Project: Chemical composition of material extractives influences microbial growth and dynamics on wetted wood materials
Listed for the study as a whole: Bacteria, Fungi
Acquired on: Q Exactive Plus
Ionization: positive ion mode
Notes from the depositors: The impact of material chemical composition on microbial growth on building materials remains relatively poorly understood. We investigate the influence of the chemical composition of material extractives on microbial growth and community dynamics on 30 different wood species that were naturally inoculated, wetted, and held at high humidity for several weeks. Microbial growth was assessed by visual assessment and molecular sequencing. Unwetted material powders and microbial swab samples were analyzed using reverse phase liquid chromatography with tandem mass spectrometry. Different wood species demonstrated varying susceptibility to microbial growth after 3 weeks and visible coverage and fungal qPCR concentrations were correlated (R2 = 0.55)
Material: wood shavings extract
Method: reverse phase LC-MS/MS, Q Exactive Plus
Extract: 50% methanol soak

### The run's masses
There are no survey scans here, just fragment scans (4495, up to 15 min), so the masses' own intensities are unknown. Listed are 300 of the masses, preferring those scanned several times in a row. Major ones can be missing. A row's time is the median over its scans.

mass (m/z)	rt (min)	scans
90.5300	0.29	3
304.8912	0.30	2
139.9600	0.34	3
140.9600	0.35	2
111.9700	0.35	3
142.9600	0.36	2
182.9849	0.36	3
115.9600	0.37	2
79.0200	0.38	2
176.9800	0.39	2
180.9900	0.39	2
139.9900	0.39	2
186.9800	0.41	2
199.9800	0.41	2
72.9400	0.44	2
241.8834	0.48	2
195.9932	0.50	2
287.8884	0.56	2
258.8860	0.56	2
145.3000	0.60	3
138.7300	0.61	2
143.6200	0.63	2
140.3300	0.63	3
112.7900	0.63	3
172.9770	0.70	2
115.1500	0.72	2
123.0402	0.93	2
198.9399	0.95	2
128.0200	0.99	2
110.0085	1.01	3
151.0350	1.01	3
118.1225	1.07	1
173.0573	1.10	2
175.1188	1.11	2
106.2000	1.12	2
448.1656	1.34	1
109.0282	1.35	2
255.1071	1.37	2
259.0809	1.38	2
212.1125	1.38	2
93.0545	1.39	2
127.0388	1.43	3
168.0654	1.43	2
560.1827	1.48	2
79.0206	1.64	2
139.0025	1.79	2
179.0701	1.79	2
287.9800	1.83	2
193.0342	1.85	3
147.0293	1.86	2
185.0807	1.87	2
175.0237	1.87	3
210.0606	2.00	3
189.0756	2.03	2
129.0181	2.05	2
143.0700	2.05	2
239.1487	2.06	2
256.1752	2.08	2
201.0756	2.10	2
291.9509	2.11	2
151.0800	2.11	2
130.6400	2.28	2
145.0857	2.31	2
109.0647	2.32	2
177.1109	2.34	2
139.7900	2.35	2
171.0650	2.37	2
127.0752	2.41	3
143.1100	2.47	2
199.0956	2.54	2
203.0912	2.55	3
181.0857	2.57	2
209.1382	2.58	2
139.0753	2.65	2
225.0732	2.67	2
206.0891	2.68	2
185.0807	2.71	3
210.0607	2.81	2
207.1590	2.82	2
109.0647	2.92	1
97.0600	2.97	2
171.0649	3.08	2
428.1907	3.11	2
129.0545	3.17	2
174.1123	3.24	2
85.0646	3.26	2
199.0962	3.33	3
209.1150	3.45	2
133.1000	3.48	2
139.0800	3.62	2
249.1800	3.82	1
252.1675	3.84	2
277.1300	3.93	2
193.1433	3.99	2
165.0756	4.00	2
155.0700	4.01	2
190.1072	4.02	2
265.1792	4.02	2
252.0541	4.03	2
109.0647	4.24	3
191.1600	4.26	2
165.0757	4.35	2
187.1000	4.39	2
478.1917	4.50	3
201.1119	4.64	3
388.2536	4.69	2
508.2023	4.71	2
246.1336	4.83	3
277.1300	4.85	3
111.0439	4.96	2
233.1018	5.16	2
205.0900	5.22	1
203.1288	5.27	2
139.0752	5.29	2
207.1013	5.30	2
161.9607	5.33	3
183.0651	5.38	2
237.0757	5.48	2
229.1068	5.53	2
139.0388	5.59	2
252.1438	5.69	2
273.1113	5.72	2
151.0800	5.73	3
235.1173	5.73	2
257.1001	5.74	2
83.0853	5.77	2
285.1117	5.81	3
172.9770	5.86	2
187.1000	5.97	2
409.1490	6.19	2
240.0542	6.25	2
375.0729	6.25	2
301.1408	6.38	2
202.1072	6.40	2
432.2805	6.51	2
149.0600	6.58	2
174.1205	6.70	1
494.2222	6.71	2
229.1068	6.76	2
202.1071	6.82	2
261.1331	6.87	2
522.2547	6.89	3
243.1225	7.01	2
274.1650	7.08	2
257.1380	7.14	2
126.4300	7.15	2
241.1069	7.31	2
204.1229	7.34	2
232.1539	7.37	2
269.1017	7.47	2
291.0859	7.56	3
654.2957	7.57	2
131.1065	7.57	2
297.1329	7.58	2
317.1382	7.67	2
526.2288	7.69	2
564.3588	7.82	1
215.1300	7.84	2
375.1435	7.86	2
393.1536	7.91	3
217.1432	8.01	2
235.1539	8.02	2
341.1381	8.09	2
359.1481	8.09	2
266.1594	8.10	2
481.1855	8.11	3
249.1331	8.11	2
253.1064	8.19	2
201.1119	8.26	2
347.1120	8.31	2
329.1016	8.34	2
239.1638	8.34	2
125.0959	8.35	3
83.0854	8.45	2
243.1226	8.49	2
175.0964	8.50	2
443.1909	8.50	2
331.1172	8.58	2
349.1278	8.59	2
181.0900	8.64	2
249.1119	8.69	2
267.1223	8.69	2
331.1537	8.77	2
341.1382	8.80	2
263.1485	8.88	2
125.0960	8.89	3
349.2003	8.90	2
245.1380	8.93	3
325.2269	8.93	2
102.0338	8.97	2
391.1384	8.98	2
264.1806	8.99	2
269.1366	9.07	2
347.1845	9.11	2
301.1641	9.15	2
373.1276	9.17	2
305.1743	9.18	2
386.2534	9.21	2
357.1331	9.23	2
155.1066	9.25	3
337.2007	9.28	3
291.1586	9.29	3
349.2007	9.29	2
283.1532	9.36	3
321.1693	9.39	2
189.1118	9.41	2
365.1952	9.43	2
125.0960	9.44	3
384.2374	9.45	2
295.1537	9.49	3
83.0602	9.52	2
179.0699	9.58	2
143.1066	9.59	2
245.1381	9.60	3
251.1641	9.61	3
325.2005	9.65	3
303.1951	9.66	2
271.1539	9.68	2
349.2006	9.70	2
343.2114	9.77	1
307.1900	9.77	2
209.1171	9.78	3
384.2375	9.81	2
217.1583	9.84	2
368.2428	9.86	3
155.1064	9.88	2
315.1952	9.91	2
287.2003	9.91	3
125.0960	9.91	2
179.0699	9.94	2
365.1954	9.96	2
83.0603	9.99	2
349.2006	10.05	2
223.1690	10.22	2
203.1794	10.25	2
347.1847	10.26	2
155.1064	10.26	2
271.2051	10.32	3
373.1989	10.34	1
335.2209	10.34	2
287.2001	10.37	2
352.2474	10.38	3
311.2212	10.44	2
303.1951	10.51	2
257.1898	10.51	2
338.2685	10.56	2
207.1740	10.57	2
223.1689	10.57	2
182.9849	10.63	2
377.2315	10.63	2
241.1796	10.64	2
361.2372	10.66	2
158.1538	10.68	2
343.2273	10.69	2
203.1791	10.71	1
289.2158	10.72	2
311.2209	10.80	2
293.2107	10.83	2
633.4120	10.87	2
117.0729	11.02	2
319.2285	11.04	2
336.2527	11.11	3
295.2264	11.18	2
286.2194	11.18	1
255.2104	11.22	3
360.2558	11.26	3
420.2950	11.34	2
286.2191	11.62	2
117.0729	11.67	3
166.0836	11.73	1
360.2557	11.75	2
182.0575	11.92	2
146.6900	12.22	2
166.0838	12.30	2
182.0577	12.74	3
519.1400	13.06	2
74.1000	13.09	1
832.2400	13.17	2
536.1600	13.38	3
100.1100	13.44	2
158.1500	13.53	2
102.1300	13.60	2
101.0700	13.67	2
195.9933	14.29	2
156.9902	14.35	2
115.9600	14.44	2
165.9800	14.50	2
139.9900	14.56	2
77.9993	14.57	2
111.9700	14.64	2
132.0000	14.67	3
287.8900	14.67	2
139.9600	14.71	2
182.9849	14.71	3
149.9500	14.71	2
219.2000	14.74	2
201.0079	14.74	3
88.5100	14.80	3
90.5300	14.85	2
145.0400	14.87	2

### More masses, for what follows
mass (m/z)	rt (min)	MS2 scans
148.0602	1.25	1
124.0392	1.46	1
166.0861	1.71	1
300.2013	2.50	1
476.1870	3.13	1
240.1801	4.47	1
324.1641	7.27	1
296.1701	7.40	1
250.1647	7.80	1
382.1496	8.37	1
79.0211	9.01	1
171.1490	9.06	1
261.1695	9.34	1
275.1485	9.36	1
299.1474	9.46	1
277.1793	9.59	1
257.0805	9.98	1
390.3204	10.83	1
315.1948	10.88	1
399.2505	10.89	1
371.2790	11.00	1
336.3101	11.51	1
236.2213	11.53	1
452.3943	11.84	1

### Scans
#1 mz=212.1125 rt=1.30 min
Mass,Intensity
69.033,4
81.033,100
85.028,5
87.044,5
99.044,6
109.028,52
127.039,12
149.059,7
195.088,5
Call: [M+NH4]+ of C7H14O6; a weak lead is Quebrachitol, COC1C(O)C(O)C(O)C(O)C1O or something close to it. Likely class: Organooxygen compounds.
Peak assignments: 69.033 C4H5O+; 81.033 C5H5O+; 85.028 C4H5O2+; 87.044 C4H7O2+; 99.044 C5H7O2+; 109.028 C6H5O2+; 127.039 C6H7O3+
Chance of each structure for C7H14O6 [M+NH4]+: Quebrachitol, COC1C(O)C(O)C(O)C(O)C1O (39%); not listed (61%)

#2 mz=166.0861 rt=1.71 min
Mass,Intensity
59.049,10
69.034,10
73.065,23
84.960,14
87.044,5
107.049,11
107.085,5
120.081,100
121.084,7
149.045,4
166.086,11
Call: Likely Phenylalanine, NC(Cc1ccccc1)C(=O)O (C9H11NO2, [M+H]+).
Peak assignments: 59.049 C3H7O+; 69.034 C4H5O+; 73.065 C4H9O+; 87.044 C4H7O2+; 107.049 C7H7O+; 107.085 C8H11+; 120.081 C8H10N+ phenylalanine immonium; 166.086 C9H12NO2+ precursor
Chance of each structure for C9H11NO2 [M+H]+: Phenylalanine, NC(Cc1ccccc1)C(=O)O (83%); not listed (17%)

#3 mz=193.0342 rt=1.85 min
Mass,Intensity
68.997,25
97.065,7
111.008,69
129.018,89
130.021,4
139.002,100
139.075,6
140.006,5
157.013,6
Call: Putatively Citric acid (C6H8O7, [M+H]+): O=C(O)CC(O)(CC(=O)O)C(=O)O.
Peak assignments: 68.997 C3HO2+; 111.008 C5H3O3+; 129.018 C5H5O4+; 157.013 C6H5O5+

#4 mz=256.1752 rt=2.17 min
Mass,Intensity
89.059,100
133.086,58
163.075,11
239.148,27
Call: Likely pentaethylene glycol, OCCOCCOCCOCCOCCO (C10H22O6, [M+NH4]+). Likely class: Organooxygen compounds.
Peak assignments: 89.059 C4H9O2+ from *CCOCCO; 133.086 C6H13O3+ from *CCOCCOCCO; 239.148 C10H23O6+
Chance of each structure for C10H22O6 [M+NH4]+: pentaethylene glycol, OCCOCCOCCOCCOCCO (89%); not listed (11%)

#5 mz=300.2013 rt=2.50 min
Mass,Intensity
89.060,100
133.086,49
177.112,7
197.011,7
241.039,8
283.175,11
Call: [M+NH4]+ of C12H26O7: Hexaethylene glycol, OCCOCCOCCOCCOCCOCCO. Likely class: Organooxygen compounds.
Peak assignments: 89.060 C4H9O2+ from *CCOCCO; 133.086 C6H13O3+ from *CCOCCOCCO; 283.175 C12H27O7+
Chance of each structure for C12H26O7 [M+NH4]+: Hexaethylene glycol, OCCOCCOCCOCCOCCOCCO (92%); not listed (8%)

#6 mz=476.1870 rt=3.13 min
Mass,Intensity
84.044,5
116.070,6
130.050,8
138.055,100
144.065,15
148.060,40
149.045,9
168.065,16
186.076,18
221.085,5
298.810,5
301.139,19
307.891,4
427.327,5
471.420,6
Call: [M+H]+ of C19H29N3O11. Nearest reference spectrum (anNAM)-Ae, CC(=O)NC1C2OCC(O2)C(O)C1OC(C)C(=O)NC(C)C(=O)NC(CCC(=O)O)C(=O)O; the fit is partial, so an isomer is as likely.
Peak assignments: 116.070 C5H10NO2+; 130.050 C5H8NO3+; 138.055 C7H8NO2+; 144.065 C6H10NO3+; 148.060 C5H10NO4+; 168.065 C8H10NO3+; 186.076 C8H12NO4+; 301.139 C13H21N2O6+

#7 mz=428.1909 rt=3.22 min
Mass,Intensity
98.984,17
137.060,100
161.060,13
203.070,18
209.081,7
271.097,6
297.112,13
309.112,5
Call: [M+NH4]+ of C20H26O9; a weak lead is COc1cc(C(O)C(CO)Oc2ccc(C(O)C(O)CO)cc2OC)ccc1O or something close to it.
Peak assignments: 137.060 C8H9O2+; 161.060 C10H9O2+; 203.070 C12H11O3+; 209.081 C11H13O4+; 297.112 C18H17O4+; 309.112 C19H17O4+
Chance of each structure for C20H26O9 [M+NH4]+: COc1cc(C(O)C(CO)Oc2ccc(C(O)C(O)CO)cc2OC)ccc1O (31%); not listed (69%)

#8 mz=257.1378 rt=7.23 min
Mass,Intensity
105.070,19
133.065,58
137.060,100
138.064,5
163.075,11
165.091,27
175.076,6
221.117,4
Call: [M+H]+ of C13H20O5; best candidate, uncertain: 2-[4-(3-Hydroxypropyl)-2-methoxyphenoxy]-1,3-propanediol, COc1cc(CCCO)ccc1OC(CO)CO. Likely class: Phenol ethers.
Peak assignments: 105.070 C8H9+; 133.065 C9H9O+; 137.060 C8H9O2+; 163.075 C10H11O2+; 165.091 C10H13O2+; 175.076 C11H11O2+; 221.117 C13H17O3+
Chance of each structure for C13H20O5 [M+H]+: 2-[4-(3-Hydroxypropyl)-2-methoxyphenoxy]-1,3-propanediol, COc1cc(CCCO)ccc1OC(CO)CO (65%); not listed (35%)

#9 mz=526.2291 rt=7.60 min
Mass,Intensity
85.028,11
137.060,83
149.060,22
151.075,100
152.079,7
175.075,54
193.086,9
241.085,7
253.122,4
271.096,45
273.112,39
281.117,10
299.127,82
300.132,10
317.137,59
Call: [M+NH4]+ of C25H32O11; a weak lead is 4,7'-Epoxy-3'-methoxy-4',5,9,9'-lignanetetrol 9'-glucoside, COc1cc(C2Oc3c(O)cc(CCCO)cc3C2COC2OC(CO)C(O)C(O)C2O)ccc1O or something close to it. Likely class: 2-arylbenzofuran flavonoids.
Peak assignments: 85.028 C4H5O2+; 137.060 C8H9O2+; 149.060 C9H9O2+; 151.075 C9H11O2+; 175.075 C11H11O2+; 193.086 C11H13O3+; 241.085 C15H13O3+; 253.122 C17H17O2+; 271.096 C16H15O4+; 273.112 C16H17O4+; 281.117 C18H17O3+; 299.127 C18H19O4+; 317.137 C18H21O5+
Chance of each structure for C25H32O11 [M+NH4]+: 4,7'-Epoxy-3'-methoxy-4',5,9,9'-lignanetetrol 9'-glucoside, COc1cc(C2Oc3c(O)cc(CCCO)cc3C2COC2OC(CO)C(O)C(O)C2O)ccc1O (28%); Massonianoside D, COc1cc(C2Oc3c(O)cc(CCCO)cc3C2CO)ccc1OC1OC(CO)C(O)C(O)C1O (4%); not listed (68%)

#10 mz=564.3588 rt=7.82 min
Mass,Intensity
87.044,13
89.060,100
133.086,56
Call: [M+NH4]+ of C24H50O13: dodecaethylene glycol, OCCOCCOCCOCCOCCOCCOCCOCCOCCOCCOCCOCCO. Likely class: Organooxygen compounds.
Peak assignments: 87.044 C4H7O2+; 89.060 C4H9O2+ from *CCOCCO; 133.086 C6H13O3+ from *CCOCCOCCO
Chance of each structure for C24H50O13 [M+NH4]+: dodecaethylene glycol, OCCOCCOCCOCCOCCOCCOCCOCCOCCOCCOCCOCCO (95%); not listed (5%)

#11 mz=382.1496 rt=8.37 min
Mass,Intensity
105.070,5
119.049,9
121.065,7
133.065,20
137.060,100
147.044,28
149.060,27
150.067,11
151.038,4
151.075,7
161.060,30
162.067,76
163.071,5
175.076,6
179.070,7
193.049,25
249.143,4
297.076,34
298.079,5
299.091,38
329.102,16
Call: [M+NH4]+ of C18H20O8; best candidate, uncertain: guaiacylglycerol-beta-vanillic acid ether, COc1cc(C(O)C(CO)Oc2ccc(C(=O)O)cc2OC)ccc1O.
Peak assignments: 105.070 C8H9+; 119.049 C8H7O+; 121.065 C8H9O+; 133.065 C9H9O+; 137.060 C8H9O2+; 147.044 C9H7O2+; 149.060 C9H9O2+; 150.067 C9H10O2+•; 151.038 C8H7O3+; 151.075 C9H11O2+; 161.060 C10H9O2+; 162.067 C10H10O2+•; 175.076 C11H11O2+; 179.070 C10H11O3+; 193.049 C10H9O4+; 297.076 C17H13O5+; 299.091 C17H15O5+; 329.102 C18H17O6+
Chance of each structure for C18H20O8 [M+NH4]+: guaiacylglycerol-beta-vanillic acid ether, COc1cc(C(O)C(CO)Oc2ccc(C(=O)O)cc2OC)ccc1O (52%); COc1cc(C(=O)O)ccc1Oc1ccc(C(O)C(O)CO)cc1OC (7%); not listed (41%)

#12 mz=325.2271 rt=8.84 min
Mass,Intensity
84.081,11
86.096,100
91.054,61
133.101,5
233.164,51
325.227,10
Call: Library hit: Denatonium; C21H29N2O; [M]+; CC[N+](CC)(CC(=O)Nc1c(C)cccc1C)Cc1ccccc1. (Carboxylic acids and derivatives).
Peak assignments: 84.081 C5H10N+; 86.096 C5H12N+; 91.054 C7H7+ benzyl/tropylium; 233.164 C14H21N2O+; 325.227 C21H29N2O+ precursor

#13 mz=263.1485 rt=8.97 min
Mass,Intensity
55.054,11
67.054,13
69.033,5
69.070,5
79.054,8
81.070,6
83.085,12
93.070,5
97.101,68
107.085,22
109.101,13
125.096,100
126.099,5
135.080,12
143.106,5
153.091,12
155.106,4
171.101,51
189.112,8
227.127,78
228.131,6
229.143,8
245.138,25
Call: C12H22O6, [M+H]+: MG 9:1;O2 or an isomer (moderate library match). (monoacylglycerol).
Peak assignments: 55.054 C4H7+; 67.054 C5H7+; 69.033 C4H5O+; 69.070 C5H9+; 79.054 C6H7+; 81.070 C6H9+; 83.085 C6H11+; 93.070 C7H9+; 97.101 C7H13+; 107.085 C8H11+; 109.101 C8H13+; 125.096 C8H13O+; 135.080 C9H11O+; 143.106 C8H15O2+; 153.091 C9H13O2+; 171.101 C9H15O3+; 189.112 C9H17O4+; 227.127 C12H19O4+; 245.138 C12H21O5+

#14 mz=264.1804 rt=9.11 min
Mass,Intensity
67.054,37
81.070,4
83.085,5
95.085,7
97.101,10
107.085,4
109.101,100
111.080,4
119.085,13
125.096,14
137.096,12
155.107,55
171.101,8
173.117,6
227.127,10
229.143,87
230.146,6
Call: Tentatively the lipid MG 9:1;O (C12H22O5, [M+NH4]+).
Peak assignments: 67.054 C5H7+; 81.070 C6H9+; 83.085 C6H11+; 95.085 C7H11+; 97.101 C7H13+; 107.085 C8H11+; 109.101 C8H13+; 111.080 C7H11O+; 119.085 C9H11+; 125.096 C8H13O+; 137.096 C9H13O+; 155.107 C9H15O2+; 171.101 C9H15O3+; 173.117 C9H17O3+; 229.143 C12H21O4+

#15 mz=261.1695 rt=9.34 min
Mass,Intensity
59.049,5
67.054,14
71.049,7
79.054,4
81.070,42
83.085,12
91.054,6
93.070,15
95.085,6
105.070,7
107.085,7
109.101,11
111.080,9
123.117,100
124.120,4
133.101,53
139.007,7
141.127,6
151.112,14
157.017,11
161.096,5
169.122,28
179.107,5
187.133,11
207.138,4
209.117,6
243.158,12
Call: Likely the lipid MG 10:1;O (C13H24O5, [M+H]+).
Peak assignments: 59.049 C3H7O+; 67.054 C5H7+; 71.049 C4H7O+; 79.054 C6H7+; 81.070 C6H9+; 83.085 C6H11+; 91.054 C7H7+; 93.070 C7H9+; 95.085 C7H11+; 105.070 C8H9+; 107.085 C8H11+; 109.101 C8H13+; 111.080 C7H11O+; 123.117 C9H15+; 133.101 C10H13+; 141.127 C9H17O+; 151.112 C10H15O+; 161.096 C11H13O+; 169.122 C10H17O2+; 179.107 C11H15O2+; 187.133 C10H19O3+; 207.138 C13H19O2+; 209.117 C12H17O3+; 243.158 C13H23O4+

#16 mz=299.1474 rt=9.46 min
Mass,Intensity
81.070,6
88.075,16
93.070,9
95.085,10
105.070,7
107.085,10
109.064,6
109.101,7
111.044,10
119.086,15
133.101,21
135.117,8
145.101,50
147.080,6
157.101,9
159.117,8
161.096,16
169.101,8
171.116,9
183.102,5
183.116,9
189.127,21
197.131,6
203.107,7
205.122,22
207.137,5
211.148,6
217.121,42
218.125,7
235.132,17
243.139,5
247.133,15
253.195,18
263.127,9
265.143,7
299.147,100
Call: Tentatively the lipid MG 10:1;O2 (C13H24O6, [M+Na]+). This ion alone may not settle the call.
Peak assignments: 81.070 C6H9+; 93.070 C7H9+; 95.085 C7H11+; 105.070 C8H9+; 107.085 C8H11+; 109.064 C7H9O+; 109.101 C8H13+; 111.044 C6H7O2+; 119.086 C9H11+; 133.101 C10H13+; 135.117 C10H15+; 145.101 C11H13+; 147.080 C10H11O+; 157.101 C12H13+; 159.117 C12H15+; 161.096 C11H13O+; 183.102 C10H15O3+; 203.107 C13H15O2+; 205.122 C13H17O2+; 207.137 C13H19O2+; 299.147 C13H24NaO6+ precursor

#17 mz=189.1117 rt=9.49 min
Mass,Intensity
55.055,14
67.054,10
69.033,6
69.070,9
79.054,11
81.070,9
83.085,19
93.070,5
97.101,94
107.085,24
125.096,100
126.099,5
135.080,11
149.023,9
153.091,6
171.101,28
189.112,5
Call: [M+H]+ of Azelaic acid (C9H16O4); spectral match. O=C(O)CCCCCCCC(=O)O.
Peak assignments: 55.055 C4H7+; 67.054 C5H7+; 69.033 C4H5O+; 69.070 C5H9+; 79.054 C6H7+; 81.070 C6H9+; 83.085 C6H11+; 93.070 C7H9+; 97.101 C7H13+; 107.085 C8H11+; 125.096 C8H13O+; 135.080 C9H11O+; 153.091 C9H13O2+; 171.101 C9H15O3+; 189.112 C9H17O4+ precursor

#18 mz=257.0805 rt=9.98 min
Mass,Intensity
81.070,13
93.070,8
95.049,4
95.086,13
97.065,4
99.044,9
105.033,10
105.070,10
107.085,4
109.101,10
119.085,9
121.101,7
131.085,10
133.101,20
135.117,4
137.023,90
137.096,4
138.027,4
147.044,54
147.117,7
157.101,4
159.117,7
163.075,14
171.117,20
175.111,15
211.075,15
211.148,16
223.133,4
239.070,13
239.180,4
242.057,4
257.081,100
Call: Likely isoliquiritigenin, O=C(C=Cc1ccc(O)cc1)c1ccc(O)cc1O or a close isomer (C15H12O4, [M+H]+).
Peak assignments: 93.070 C7H9+; 95.049 C6H7O+; 99.044 C5H7O2+; 105.033 C7H5O+; 105.070 C8H9+; 137.023 C7H5O3+; 147.044 C9H7O2+; 157.101 C12H13+; 211.075 C14H11O2+; 239.070 C15H11O3+; 257.081 C15H13O4+ precursor

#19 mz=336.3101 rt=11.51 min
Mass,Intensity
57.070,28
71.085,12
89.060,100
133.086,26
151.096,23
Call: Likely Triethylene Glycol Monododecyl Ether, CCCCCCCCCCCCOCCOCCOCCO or a close isomer (C18H38O4, [M+NH4]+). Likely class: Organooxygen compounds.
Peak assignments: 57.070 C4H9+; 71.085 C5H11+; 151.096 C6H15O4+

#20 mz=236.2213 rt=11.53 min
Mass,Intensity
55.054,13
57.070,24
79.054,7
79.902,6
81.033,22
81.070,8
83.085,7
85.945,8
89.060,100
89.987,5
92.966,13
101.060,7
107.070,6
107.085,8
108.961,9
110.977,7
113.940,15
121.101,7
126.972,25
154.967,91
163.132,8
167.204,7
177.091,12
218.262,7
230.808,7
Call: [M+NH4]+ of C12H26O3; a weak lead is 1-[2-(2-butoxyethoxy)ethoxy]butane, CCCCOCCOCCOCCCC or something close to it.

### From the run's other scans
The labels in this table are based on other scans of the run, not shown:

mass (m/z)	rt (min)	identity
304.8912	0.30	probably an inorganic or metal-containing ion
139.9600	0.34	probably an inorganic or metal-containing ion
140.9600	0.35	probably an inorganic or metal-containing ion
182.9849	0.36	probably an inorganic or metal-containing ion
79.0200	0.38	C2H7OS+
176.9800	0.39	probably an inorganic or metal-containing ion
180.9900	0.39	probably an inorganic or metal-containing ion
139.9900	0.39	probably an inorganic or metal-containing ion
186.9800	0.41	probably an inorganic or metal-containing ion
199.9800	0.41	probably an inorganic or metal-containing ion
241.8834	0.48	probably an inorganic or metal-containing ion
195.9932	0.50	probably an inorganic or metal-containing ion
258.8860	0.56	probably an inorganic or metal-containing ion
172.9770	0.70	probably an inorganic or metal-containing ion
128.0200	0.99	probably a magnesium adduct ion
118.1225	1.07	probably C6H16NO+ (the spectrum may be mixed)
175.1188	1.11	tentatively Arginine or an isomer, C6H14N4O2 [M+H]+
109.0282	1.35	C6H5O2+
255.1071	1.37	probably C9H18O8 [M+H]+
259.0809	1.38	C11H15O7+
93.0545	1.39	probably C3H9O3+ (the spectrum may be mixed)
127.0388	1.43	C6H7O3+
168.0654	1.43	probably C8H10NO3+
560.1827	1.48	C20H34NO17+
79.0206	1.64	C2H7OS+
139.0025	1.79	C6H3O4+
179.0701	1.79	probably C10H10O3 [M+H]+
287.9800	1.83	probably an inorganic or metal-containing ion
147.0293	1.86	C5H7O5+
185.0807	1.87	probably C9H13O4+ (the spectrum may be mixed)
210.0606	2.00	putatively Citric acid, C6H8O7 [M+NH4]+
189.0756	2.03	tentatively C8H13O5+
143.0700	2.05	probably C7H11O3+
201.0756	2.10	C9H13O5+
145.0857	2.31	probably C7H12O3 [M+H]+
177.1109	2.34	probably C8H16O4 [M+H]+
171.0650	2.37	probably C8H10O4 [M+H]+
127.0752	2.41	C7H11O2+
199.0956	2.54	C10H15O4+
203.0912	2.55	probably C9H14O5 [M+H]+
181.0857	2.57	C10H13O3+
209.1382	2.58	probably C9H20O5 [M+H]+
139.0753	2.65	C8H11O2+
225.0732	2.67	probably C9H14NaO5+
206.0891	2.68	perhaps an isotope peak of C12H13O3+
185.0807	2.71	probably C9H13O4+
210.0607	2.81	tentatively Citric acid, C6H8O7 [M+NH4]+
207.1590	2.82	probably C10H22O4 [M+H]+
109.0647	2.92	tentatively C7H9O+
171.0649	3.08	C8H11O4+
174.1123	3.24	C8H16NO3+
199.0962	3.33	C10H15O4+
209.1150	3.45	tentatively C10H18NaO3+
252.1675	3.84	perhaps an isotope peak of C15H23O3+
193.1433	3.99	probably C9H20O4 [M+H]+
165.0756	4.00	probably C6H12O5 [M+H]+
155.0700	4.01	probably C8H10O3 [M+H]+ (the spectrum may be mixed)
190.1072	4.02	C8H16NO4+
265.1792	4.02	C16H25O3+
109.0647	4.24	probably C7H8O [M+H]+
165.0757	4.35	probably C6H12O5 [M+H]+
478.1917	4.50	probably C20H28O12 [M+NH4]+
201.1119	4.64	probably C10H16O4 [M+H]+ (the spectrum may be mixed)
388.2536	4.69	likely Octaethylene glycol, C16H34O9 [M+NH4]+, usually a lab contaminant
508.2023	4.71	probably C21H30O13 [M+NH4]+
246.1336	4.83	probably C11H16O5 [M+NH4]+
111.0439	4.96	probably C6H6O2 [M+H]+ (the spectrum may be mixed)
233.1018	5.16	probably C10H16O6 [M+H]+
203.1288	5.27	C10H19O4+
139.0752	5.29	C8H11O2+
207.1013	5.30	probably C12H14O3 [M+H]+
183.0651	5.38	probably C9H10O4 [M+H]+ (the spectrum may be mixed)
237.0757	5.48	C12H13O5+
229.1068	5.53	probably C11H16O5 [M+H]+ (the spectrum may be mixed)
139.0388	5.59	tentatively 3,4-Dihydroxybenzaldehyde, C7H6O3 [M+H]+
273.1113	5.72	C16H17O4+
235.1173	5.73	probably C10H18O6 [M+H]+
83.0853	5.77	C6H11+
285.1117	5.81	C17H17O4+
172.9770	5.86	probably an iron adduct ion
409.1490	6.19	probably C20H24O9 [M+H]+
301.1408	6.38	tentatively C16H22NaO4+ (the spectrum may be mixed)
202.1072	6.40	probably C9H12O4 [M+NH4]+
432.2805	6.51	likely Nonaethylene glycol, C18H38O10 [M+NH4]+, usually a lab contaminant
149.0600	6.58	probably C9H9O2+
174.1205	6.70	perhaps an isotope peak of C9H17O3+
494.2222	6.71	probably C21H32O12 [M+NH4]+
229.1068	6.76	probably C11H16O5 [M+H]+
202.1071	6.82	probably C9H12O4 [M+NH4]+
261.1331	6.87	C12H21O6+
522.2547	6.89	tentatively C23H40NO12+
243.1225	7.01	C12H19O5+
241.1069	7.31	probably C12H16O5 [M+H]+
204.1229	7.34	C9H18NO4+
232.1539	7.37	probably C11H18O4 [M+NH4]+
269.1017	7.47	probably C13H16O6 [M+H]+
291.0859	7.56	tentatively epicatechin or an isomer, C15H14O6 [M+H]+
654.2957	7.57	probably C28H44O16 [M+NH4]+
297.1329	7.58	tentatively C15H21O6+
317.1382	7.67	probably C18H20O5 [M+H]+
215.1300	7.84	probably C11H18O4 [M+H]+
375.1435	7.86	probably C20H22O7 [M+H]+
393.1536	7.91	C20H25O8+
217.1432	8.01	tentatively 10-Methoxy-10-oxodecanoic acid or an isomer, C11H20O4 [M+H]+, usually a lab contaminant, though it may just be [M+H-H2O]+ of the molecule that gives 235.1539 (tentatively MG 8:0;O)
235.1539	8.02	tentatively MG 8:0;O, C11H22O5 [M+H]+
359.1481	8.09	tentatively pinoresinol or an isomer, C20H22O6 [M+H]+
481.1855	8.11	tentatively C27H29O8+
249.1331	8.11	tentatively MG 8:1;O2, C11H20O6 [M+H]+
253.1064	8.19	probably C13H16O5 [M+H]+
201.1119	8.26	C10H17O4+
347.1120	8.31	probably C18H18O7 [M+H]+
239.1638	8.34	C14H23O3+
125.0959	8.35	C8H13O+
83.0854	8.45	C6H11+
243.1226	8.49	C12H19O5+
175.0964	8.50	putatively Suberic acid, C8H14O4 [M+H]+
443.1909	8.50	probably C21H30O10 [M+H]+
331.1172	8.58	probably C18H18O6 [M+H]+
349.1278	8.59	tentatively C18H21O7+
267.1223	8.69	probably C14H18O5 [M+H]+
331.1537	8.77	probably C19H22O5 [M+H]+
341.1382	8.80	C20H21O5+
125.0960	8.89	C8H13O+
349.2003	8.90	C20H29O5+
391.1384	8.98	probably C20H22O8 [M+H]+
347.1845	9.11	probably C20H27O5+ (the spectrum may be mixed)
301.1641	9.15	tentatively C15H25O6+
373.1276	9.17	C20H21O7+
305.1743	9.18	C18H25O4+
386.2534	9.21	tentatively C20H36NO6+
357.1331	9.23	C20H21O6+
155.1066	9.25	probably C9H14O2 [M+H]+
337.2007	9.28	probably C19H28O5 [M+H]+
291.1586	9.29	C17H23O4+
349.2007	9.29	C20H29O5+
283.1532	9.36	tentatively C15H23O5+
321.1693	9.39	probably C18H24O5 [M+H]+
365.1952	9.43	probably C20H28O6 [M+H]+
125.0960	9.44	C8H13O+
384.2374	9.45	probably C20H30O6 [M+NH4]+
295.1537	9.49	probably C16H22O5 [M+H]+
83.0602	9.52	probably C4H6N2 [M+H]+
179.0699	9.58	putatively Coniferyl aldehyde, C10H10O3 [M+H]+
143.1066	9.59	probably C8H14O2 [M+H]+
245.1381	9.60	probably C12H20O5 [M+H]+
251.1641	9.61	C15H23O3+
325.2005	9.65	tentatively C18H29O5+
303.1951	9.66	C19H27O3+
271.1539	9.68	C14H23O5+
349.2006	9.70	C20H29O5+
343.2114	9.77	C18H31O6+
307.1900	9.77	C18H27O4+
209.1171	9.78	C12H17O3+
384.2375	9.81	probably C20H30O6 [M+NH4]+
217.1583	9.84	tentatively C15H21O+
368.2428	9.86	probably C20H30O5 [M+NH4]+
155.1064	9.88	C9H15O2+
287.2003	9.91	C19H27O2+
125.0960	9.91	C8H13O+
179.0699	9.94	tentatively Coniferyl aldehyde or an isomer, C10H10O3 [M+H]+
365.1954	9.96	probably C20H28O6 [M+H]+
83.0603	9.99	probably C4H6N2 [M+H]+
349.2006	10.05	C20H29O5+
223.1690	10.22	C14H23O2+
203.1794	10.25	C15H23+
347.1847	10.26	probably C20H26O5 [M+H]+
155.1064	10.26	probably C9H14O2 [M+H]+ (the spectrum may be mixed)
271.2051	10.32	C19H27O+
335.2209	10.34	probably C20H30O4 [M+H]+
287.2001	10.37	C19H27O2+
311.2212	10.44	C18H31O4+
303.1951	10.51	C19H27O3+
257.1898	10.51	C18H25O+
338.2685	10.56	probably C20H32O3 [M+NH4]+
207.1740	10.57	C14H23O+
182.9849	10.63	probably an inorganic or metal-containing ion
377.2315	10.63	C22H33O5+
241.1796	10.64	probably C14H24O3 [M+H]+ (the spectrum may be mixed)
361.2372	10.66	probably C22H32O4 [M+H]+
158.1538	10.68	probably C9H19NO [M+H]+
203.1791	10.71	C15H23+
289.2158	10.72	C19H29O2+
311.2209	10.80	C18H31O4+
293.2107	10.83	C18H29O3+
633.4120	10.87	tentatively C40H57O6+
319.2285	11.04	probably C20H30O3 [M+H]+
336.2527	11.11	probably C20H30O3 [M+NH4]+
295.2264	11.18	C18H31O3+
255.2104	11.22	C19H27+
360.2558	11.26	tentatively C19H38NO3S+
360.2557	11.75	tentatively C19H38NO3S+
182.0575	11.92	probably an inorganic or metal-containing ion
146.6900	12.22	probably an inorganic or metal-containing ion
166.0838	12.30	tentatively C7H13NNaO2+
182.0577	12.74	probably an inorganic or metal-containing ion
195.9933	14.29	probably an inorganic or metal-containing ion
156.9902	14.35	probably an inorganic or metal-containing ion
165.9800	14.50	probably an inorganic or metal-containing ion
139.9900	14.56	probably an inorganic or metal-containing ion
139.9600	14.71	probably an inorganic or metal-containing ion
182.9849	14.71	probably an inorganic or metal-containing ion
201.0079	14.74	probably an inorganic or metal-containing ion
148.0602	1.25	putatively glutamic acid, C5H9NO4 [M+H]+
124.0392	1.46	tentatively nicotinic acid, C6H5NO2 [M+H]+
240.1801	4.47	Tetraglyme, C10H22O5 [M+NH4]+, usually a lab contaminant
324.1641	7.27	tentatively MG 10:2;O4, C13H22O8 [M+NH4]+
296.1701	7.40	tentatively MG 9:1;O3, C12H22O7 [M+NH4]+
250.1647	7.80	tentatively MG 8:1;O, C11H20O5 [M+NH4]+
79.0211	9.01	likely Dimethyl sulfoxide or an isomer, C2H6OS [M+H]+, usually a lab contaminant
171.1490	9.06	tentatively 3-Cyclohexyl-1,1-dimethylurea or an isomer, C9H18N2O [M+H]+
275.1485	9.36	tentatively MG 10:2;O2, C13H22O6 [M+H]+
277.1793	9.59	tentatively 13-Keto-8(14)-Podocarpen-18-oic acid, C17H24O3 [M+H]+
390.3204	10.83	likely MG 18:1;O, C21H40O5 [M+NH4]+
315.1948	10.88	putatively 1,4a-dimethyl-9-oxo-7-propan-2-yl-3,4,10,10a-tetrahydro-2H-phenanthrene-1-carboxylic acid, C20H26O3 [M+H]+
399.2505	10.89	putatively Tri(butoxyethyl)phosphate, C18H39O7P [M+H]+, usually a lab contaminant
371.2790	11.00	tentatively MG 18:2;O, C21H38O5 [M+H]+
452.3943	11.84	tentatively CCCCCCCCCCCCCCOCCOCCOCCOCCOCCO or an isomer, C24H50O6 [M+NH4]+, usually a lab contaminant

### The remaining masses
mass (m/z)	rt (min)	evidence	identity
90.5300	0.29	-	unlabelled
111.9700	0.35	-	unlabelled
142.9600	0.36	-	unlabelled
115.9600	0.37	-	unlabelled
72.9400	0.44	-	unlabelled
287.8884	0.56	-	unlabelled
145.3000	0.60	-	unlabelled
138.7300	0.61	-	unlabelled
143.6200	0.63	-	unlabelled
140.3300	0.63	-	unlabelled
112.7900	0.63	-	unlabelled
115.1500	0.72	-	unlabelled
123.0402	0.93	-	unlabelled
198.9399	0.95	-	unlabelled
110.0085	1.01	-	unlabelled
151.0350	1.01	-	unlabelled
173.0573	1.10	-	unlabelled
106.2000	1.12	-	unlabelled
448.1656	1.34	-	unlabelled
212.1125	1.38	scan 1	tentatively Quebrachitol or an isomer, C7H14O6 [M+NH4]+
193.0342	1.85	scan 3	putatively Citric acid, C6H8O7 [M+H]+
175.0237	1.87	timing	probably [M+H-H2O]+ of the molecule that gives 193.0342 (putatively Citric acid)
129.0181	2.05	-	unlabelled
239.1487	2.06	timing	probably [M+H]+ of the molecule that gives 256.1752 (likely pentaethylene glycol), usually a lab contaminant
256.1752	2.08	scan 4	likely pentaethylene glycol, C10H22O6 [M+NH4]+, usually a lab contaminant
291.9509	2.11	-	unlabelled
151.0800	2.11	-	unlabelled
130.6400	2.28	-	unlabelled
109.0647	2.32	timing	probably [M+H-2H2O]+ of the molecule that gives 145.0857 (C7H12O3)
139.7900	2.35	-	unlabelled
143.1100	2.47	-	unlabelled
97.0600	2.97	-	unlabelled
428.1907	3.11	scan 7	tentatively COc1cc(C(O)C(CO)Oc2ccc(C(O)C(O)CO)cc2OC)ccc1O or an isomer, C20H26O9 [M+NH4]+
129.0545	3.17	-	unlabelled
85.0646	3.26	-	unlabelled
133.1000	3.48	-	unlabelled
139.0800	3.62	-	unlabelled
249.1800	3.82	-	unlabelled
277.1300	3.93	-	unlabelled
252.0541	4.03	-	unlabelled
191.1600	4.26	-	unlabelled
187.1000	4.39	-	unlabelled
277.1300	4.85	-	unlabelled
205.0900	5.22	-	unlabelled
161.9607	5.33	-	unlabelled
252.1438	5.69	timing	probably [M+NH4]+ of the molecule that gives 235.1173 (C10H18O6)
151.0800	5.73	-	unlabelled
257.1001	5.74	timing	probably [M+Na]+ of the molecule that gives 235.1173 (C10H18O6)
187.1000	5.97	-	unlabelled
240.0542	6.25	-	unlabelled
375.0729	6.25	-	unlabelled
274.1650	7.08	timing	probably [M+NH4]+ of the molecule that gives 257.1380 (C13H20O5)
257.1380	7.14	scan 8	tentatively 2-[4-(3-Hydroxypropyl)-2-methoxyphenoxy]-1,3-propanediol, C13H20O5 [M+H]+
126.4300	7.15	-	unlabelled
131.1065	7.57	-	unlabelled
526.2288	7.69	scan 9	tentatively 4,7'-Epoxy-3'-methoxy-4',5,9,9'-lignanetetrol 9'-glucoside or an isomer, C25H32O11 [M+NH4]+
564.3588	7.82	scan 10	dodecaethylene glycol, C24H50O13 [M+NH4]+, usually a lab contaminant
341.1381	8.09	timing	probably [M+H-H2O]+ of the molecule that gives 359.1481 (tentatively pinoresinol or an isomer)
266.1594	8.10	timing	probably [M+NH4]+ of the molecule that gives 249.1331 (tentatively MG 8:1;O2)
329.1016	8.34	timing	probably [M+H-2H2O]+ of the molecule that gives 382.1496 (tentatively guaiacylglycerol-beta-vanillic acid ether)
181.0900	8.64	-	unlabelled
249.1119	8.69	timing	probably [M+H-H2O]+ of the molecule that gives 267.1223 (C14H18O5)
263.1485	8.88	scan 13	tentatively MG 9:1;O2 or an isomer, C12H22O6 [M+H]+
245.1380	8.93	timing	probably [M+H-H2O]+ of the molecule that gives 263.1485 (tentatively MG 9:1;O2 or an isomer)
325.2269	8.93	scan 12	putatively Denatonium, C21H29N2O [M]+, usually a lab contaminant
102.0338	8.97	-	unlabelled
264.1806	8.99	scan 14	tentatively MG 9:1;O, C12H22O5 [M+NH4]+
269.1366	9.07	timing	probably [M+Na]+ of the molecule that gives 264.1806 (tentatively MG 9:1;O)
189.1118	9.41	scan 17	putatively Azelaic acid, C9H16O4 [M+H]+
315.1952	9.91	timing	probably [M+H-2H2O]+ of the molecule that gives 368.2428 (C20H30O5)
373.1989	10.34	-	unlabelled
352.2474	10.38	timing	probably [M+NH4]+ of the molecule that gives 335.2209 (C20H30O4)
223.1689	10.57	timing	probably [M+H-H2O]+ of the molecule that gives 241.1796 (C14H24O3)
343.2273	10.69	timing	probably [M+H-H2O]+ of the molecule that gives 361.2372 (C22H32O4)
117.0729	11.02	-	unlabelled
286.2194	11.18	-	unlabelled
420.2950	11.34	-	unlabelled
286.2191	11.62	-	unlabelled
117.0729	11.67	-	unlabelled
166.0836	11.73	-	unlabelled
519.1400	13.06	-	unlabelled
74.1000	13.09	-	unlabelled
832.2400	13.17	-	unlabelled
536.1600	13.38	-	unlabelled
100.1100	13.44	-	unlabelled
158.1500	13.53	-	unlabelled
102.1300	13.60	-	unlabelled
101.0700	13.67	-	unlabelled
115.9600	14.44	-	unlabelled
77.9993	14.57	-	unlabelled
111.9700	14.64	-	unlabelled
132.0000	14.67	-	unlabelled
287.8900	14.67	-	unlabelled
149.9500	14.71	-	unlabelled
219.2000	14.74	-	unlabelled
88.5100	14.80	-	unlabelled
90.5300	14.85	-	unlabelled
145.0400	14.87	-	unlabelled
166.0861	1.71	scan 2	likely Phenylalanine, C9H11NO2 [M+H]+
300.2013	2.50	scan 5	Hexaethylene glycol, C12H26O7 [M+NH4]+, usually a lab contaminant
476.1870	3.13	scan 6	tentatively (anNAM)-Ae or an isomer, C19H29N3O11 [M+H]+
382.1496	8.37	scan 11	tentatively guaiacylglycerol-beta-vanillic acid ether, C18H20O8 [M+NH4]+
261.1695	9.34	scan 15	likely MG 10:1;O, C13H24O5 [M+H]+
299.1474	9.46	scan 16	tentatively MG 10:1;O2, C13H24O6 [M+Na]+
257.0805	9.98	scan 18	likely isoliquiritigenin or an isomer, C15H12O4 [M+H]+
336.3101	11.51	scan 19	likely Triethylene Glycol Monododecyl Ether or an isomer, C18H38O4 [M+NH4]+, usually a lab contaminant
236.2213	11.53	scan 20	tentatively 1-[2-(2-butoxyethoxy)ethoxy]butane or an isomer, C12H26O3 [M+NH4]+, usually a lab contaminant

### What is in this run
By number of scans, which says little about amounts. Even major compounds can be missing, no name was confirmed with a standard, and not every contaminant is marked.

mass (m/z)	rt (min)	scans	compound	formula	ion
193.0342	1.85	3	putatively Citric acid	C6H8O7	[M+H]+
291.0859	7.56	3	tentatively epicatechin or an isomer	C15H14O6	[M+H]+
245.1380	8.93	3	tentatively MG 9:1;O2 or an isomer	C12H22O6	probably [M+H-H2O]+
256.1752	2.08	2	likely pentaethylene glycol, usually a lab contaminant	C10H22O6	[M+NH4]+
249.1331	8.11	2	tentatively MG 8:1;O2	C11H20O6	[M+H]+
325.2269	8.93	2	putatively Denatonium, usually a lab contaminant	C21H29N2O	[M]+
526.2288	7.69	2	tentatively 4,7'-Epoxy-3'-methoxy-4',5,9,9'-lignanetetrol 9'-glucoside or an isomer	C25H32O11	[M+NH4]+
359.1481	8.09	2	tentatively pinoresinol or an isomer	C20H22O6	[M+H]+
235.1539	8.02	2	tentatively MG 8:0;O	C11H22O5	[M+H]+
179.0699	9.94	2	tentatively Coniferyl aldehyde or an isomer	C10H10O3	[M+H]+
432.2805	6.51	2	likely Nonaethylene glycol, usually a lab contaminant	C18H38O10	[M+NH4]+
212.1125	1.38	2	tentatively Quebrachitol or an isomer	C7H14O6	[M+NH4]+
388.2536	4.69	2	likely Octaethylene glycol, usually a lab contaminant	C16H34O9	[M+NH4]+
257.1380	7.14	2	tentatively 2-[4-(3-Hydroxypropyl)-2-methoxyphenoxy]-1,3-propanediol	C13H20O5	[M+H]+
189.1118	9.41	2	putatively Azelaic acid	C9H16O4	[M+H]+
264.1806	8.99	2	tentatively MG 9:1;O	C12H22O5	[M+NH4]+
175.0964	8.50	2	putatively Suberic acid	C8H14O4	[M+H]+
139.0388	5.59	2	tentatively 3,4-Dihydroxybenzaldehyde	C7H6O3	[M+H]+
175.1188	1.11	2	tentatively Arginine or an isomer	C6H14N4O2	[M+H]+
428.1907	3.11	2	tentatively COc1cc(C(O)C(CO)Oc2ccc(C(O)C(O)CO)cc2OC)ccc1O or an isomer	C20H26O9	[M+NH4]+
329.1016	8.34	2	tentatively guaiacylglycerol-beta-vanillic acid ether	C18H20O8	probably [M+H-2H2O]+
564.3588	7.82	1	dodecaethylene glycol, usually a lab contaminant	C24H50O13	[M+NH4]+
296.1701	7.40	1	tentatively MG 9:1;O3	C12H22O7	[M+NH4]+
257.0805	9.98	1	likely isoliquiritigenin or an isomer	C15H12O4	[M+H]+
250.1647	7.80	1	tentatively MG 8:1;O	C11H20O5	[M+NH4]+
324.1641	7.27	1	tentatively MG 10:2;O4	C13H22O8	[M+NH4]+
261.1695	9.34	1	likely MG 10:1;O	C13H24O5	[M+H]+
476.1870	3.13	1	tentatively (anNAM)-Ae or an isomer	C19H29N3O11	[M+H]+
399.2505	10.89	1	putatively Tri(butoxyethyl)phosphate, usually a lab contaminant	C18H39O7P	[M+H]+
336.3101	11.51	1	likely Triethylene Glycol Monododecyl Ether or an isomer, usually a lab contaminant	C18H38O4	[M+NH4]+
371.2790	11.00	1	tentatively MG 18:2;O	C21H38O5	[M+H]+
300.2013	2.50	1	Hexaethylene glycol, usually a lab contaminant	C12H26O7	[M+NH4]+
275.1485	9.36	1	tentatively MG 10:2;O2	C13H22O6	[M+H]+
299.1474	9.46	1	tentatively MG 10:1;O2	C13H24O6	[M+Na]+
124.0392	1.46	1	tentatively nicotinic acid	C6H5NO2	[M+H]+
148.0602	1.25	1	putatively glutamic acid	C5H9NO4	[M+H]+
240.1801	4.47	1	Tetraglyme, usually a lab contaminant	C10H22O5	[M+NH4]+
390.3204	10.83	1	likely MG 18:1;O	C21H40O5	[M+NH4]+
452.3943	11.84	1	tentatively CCCCCCCCCCCCCCOCCOCCOCCOCCOCCO or an isomer, usually a lab contaminant	C24H50O6	[M+NH4]+
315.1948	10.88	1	putatively 1,4a-dimethyl-9-oxo-7-propan-2-yl-3,4,10,10a-tetrahydro-2H-phenanthrene-1-carboxylic acid	C20H26O3	[M+H]+
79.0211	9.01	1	likely Dimethyl sulfoxide or an isomer, usually a lab contaminant	C2H6OS	[M+H]+
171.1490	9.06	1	tentatively 3-Cyclohexyl-1,1-dimethylurea or an isomer	C9H18N2O	[M+H]+
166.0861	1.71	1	likely Phenylalanine	C9H11NO2	[M+H]+
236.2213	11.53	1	tentatively 1-[2-(2-butoxyethoxy)ethoxy]butane or an isomer, usually a lab contaminant	C12H26O3	[M+NH4]+
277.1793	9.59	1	tentatively 13-Keto-8(14)-Podocarpen-18-oic acid	C17H24O3	[M+H]+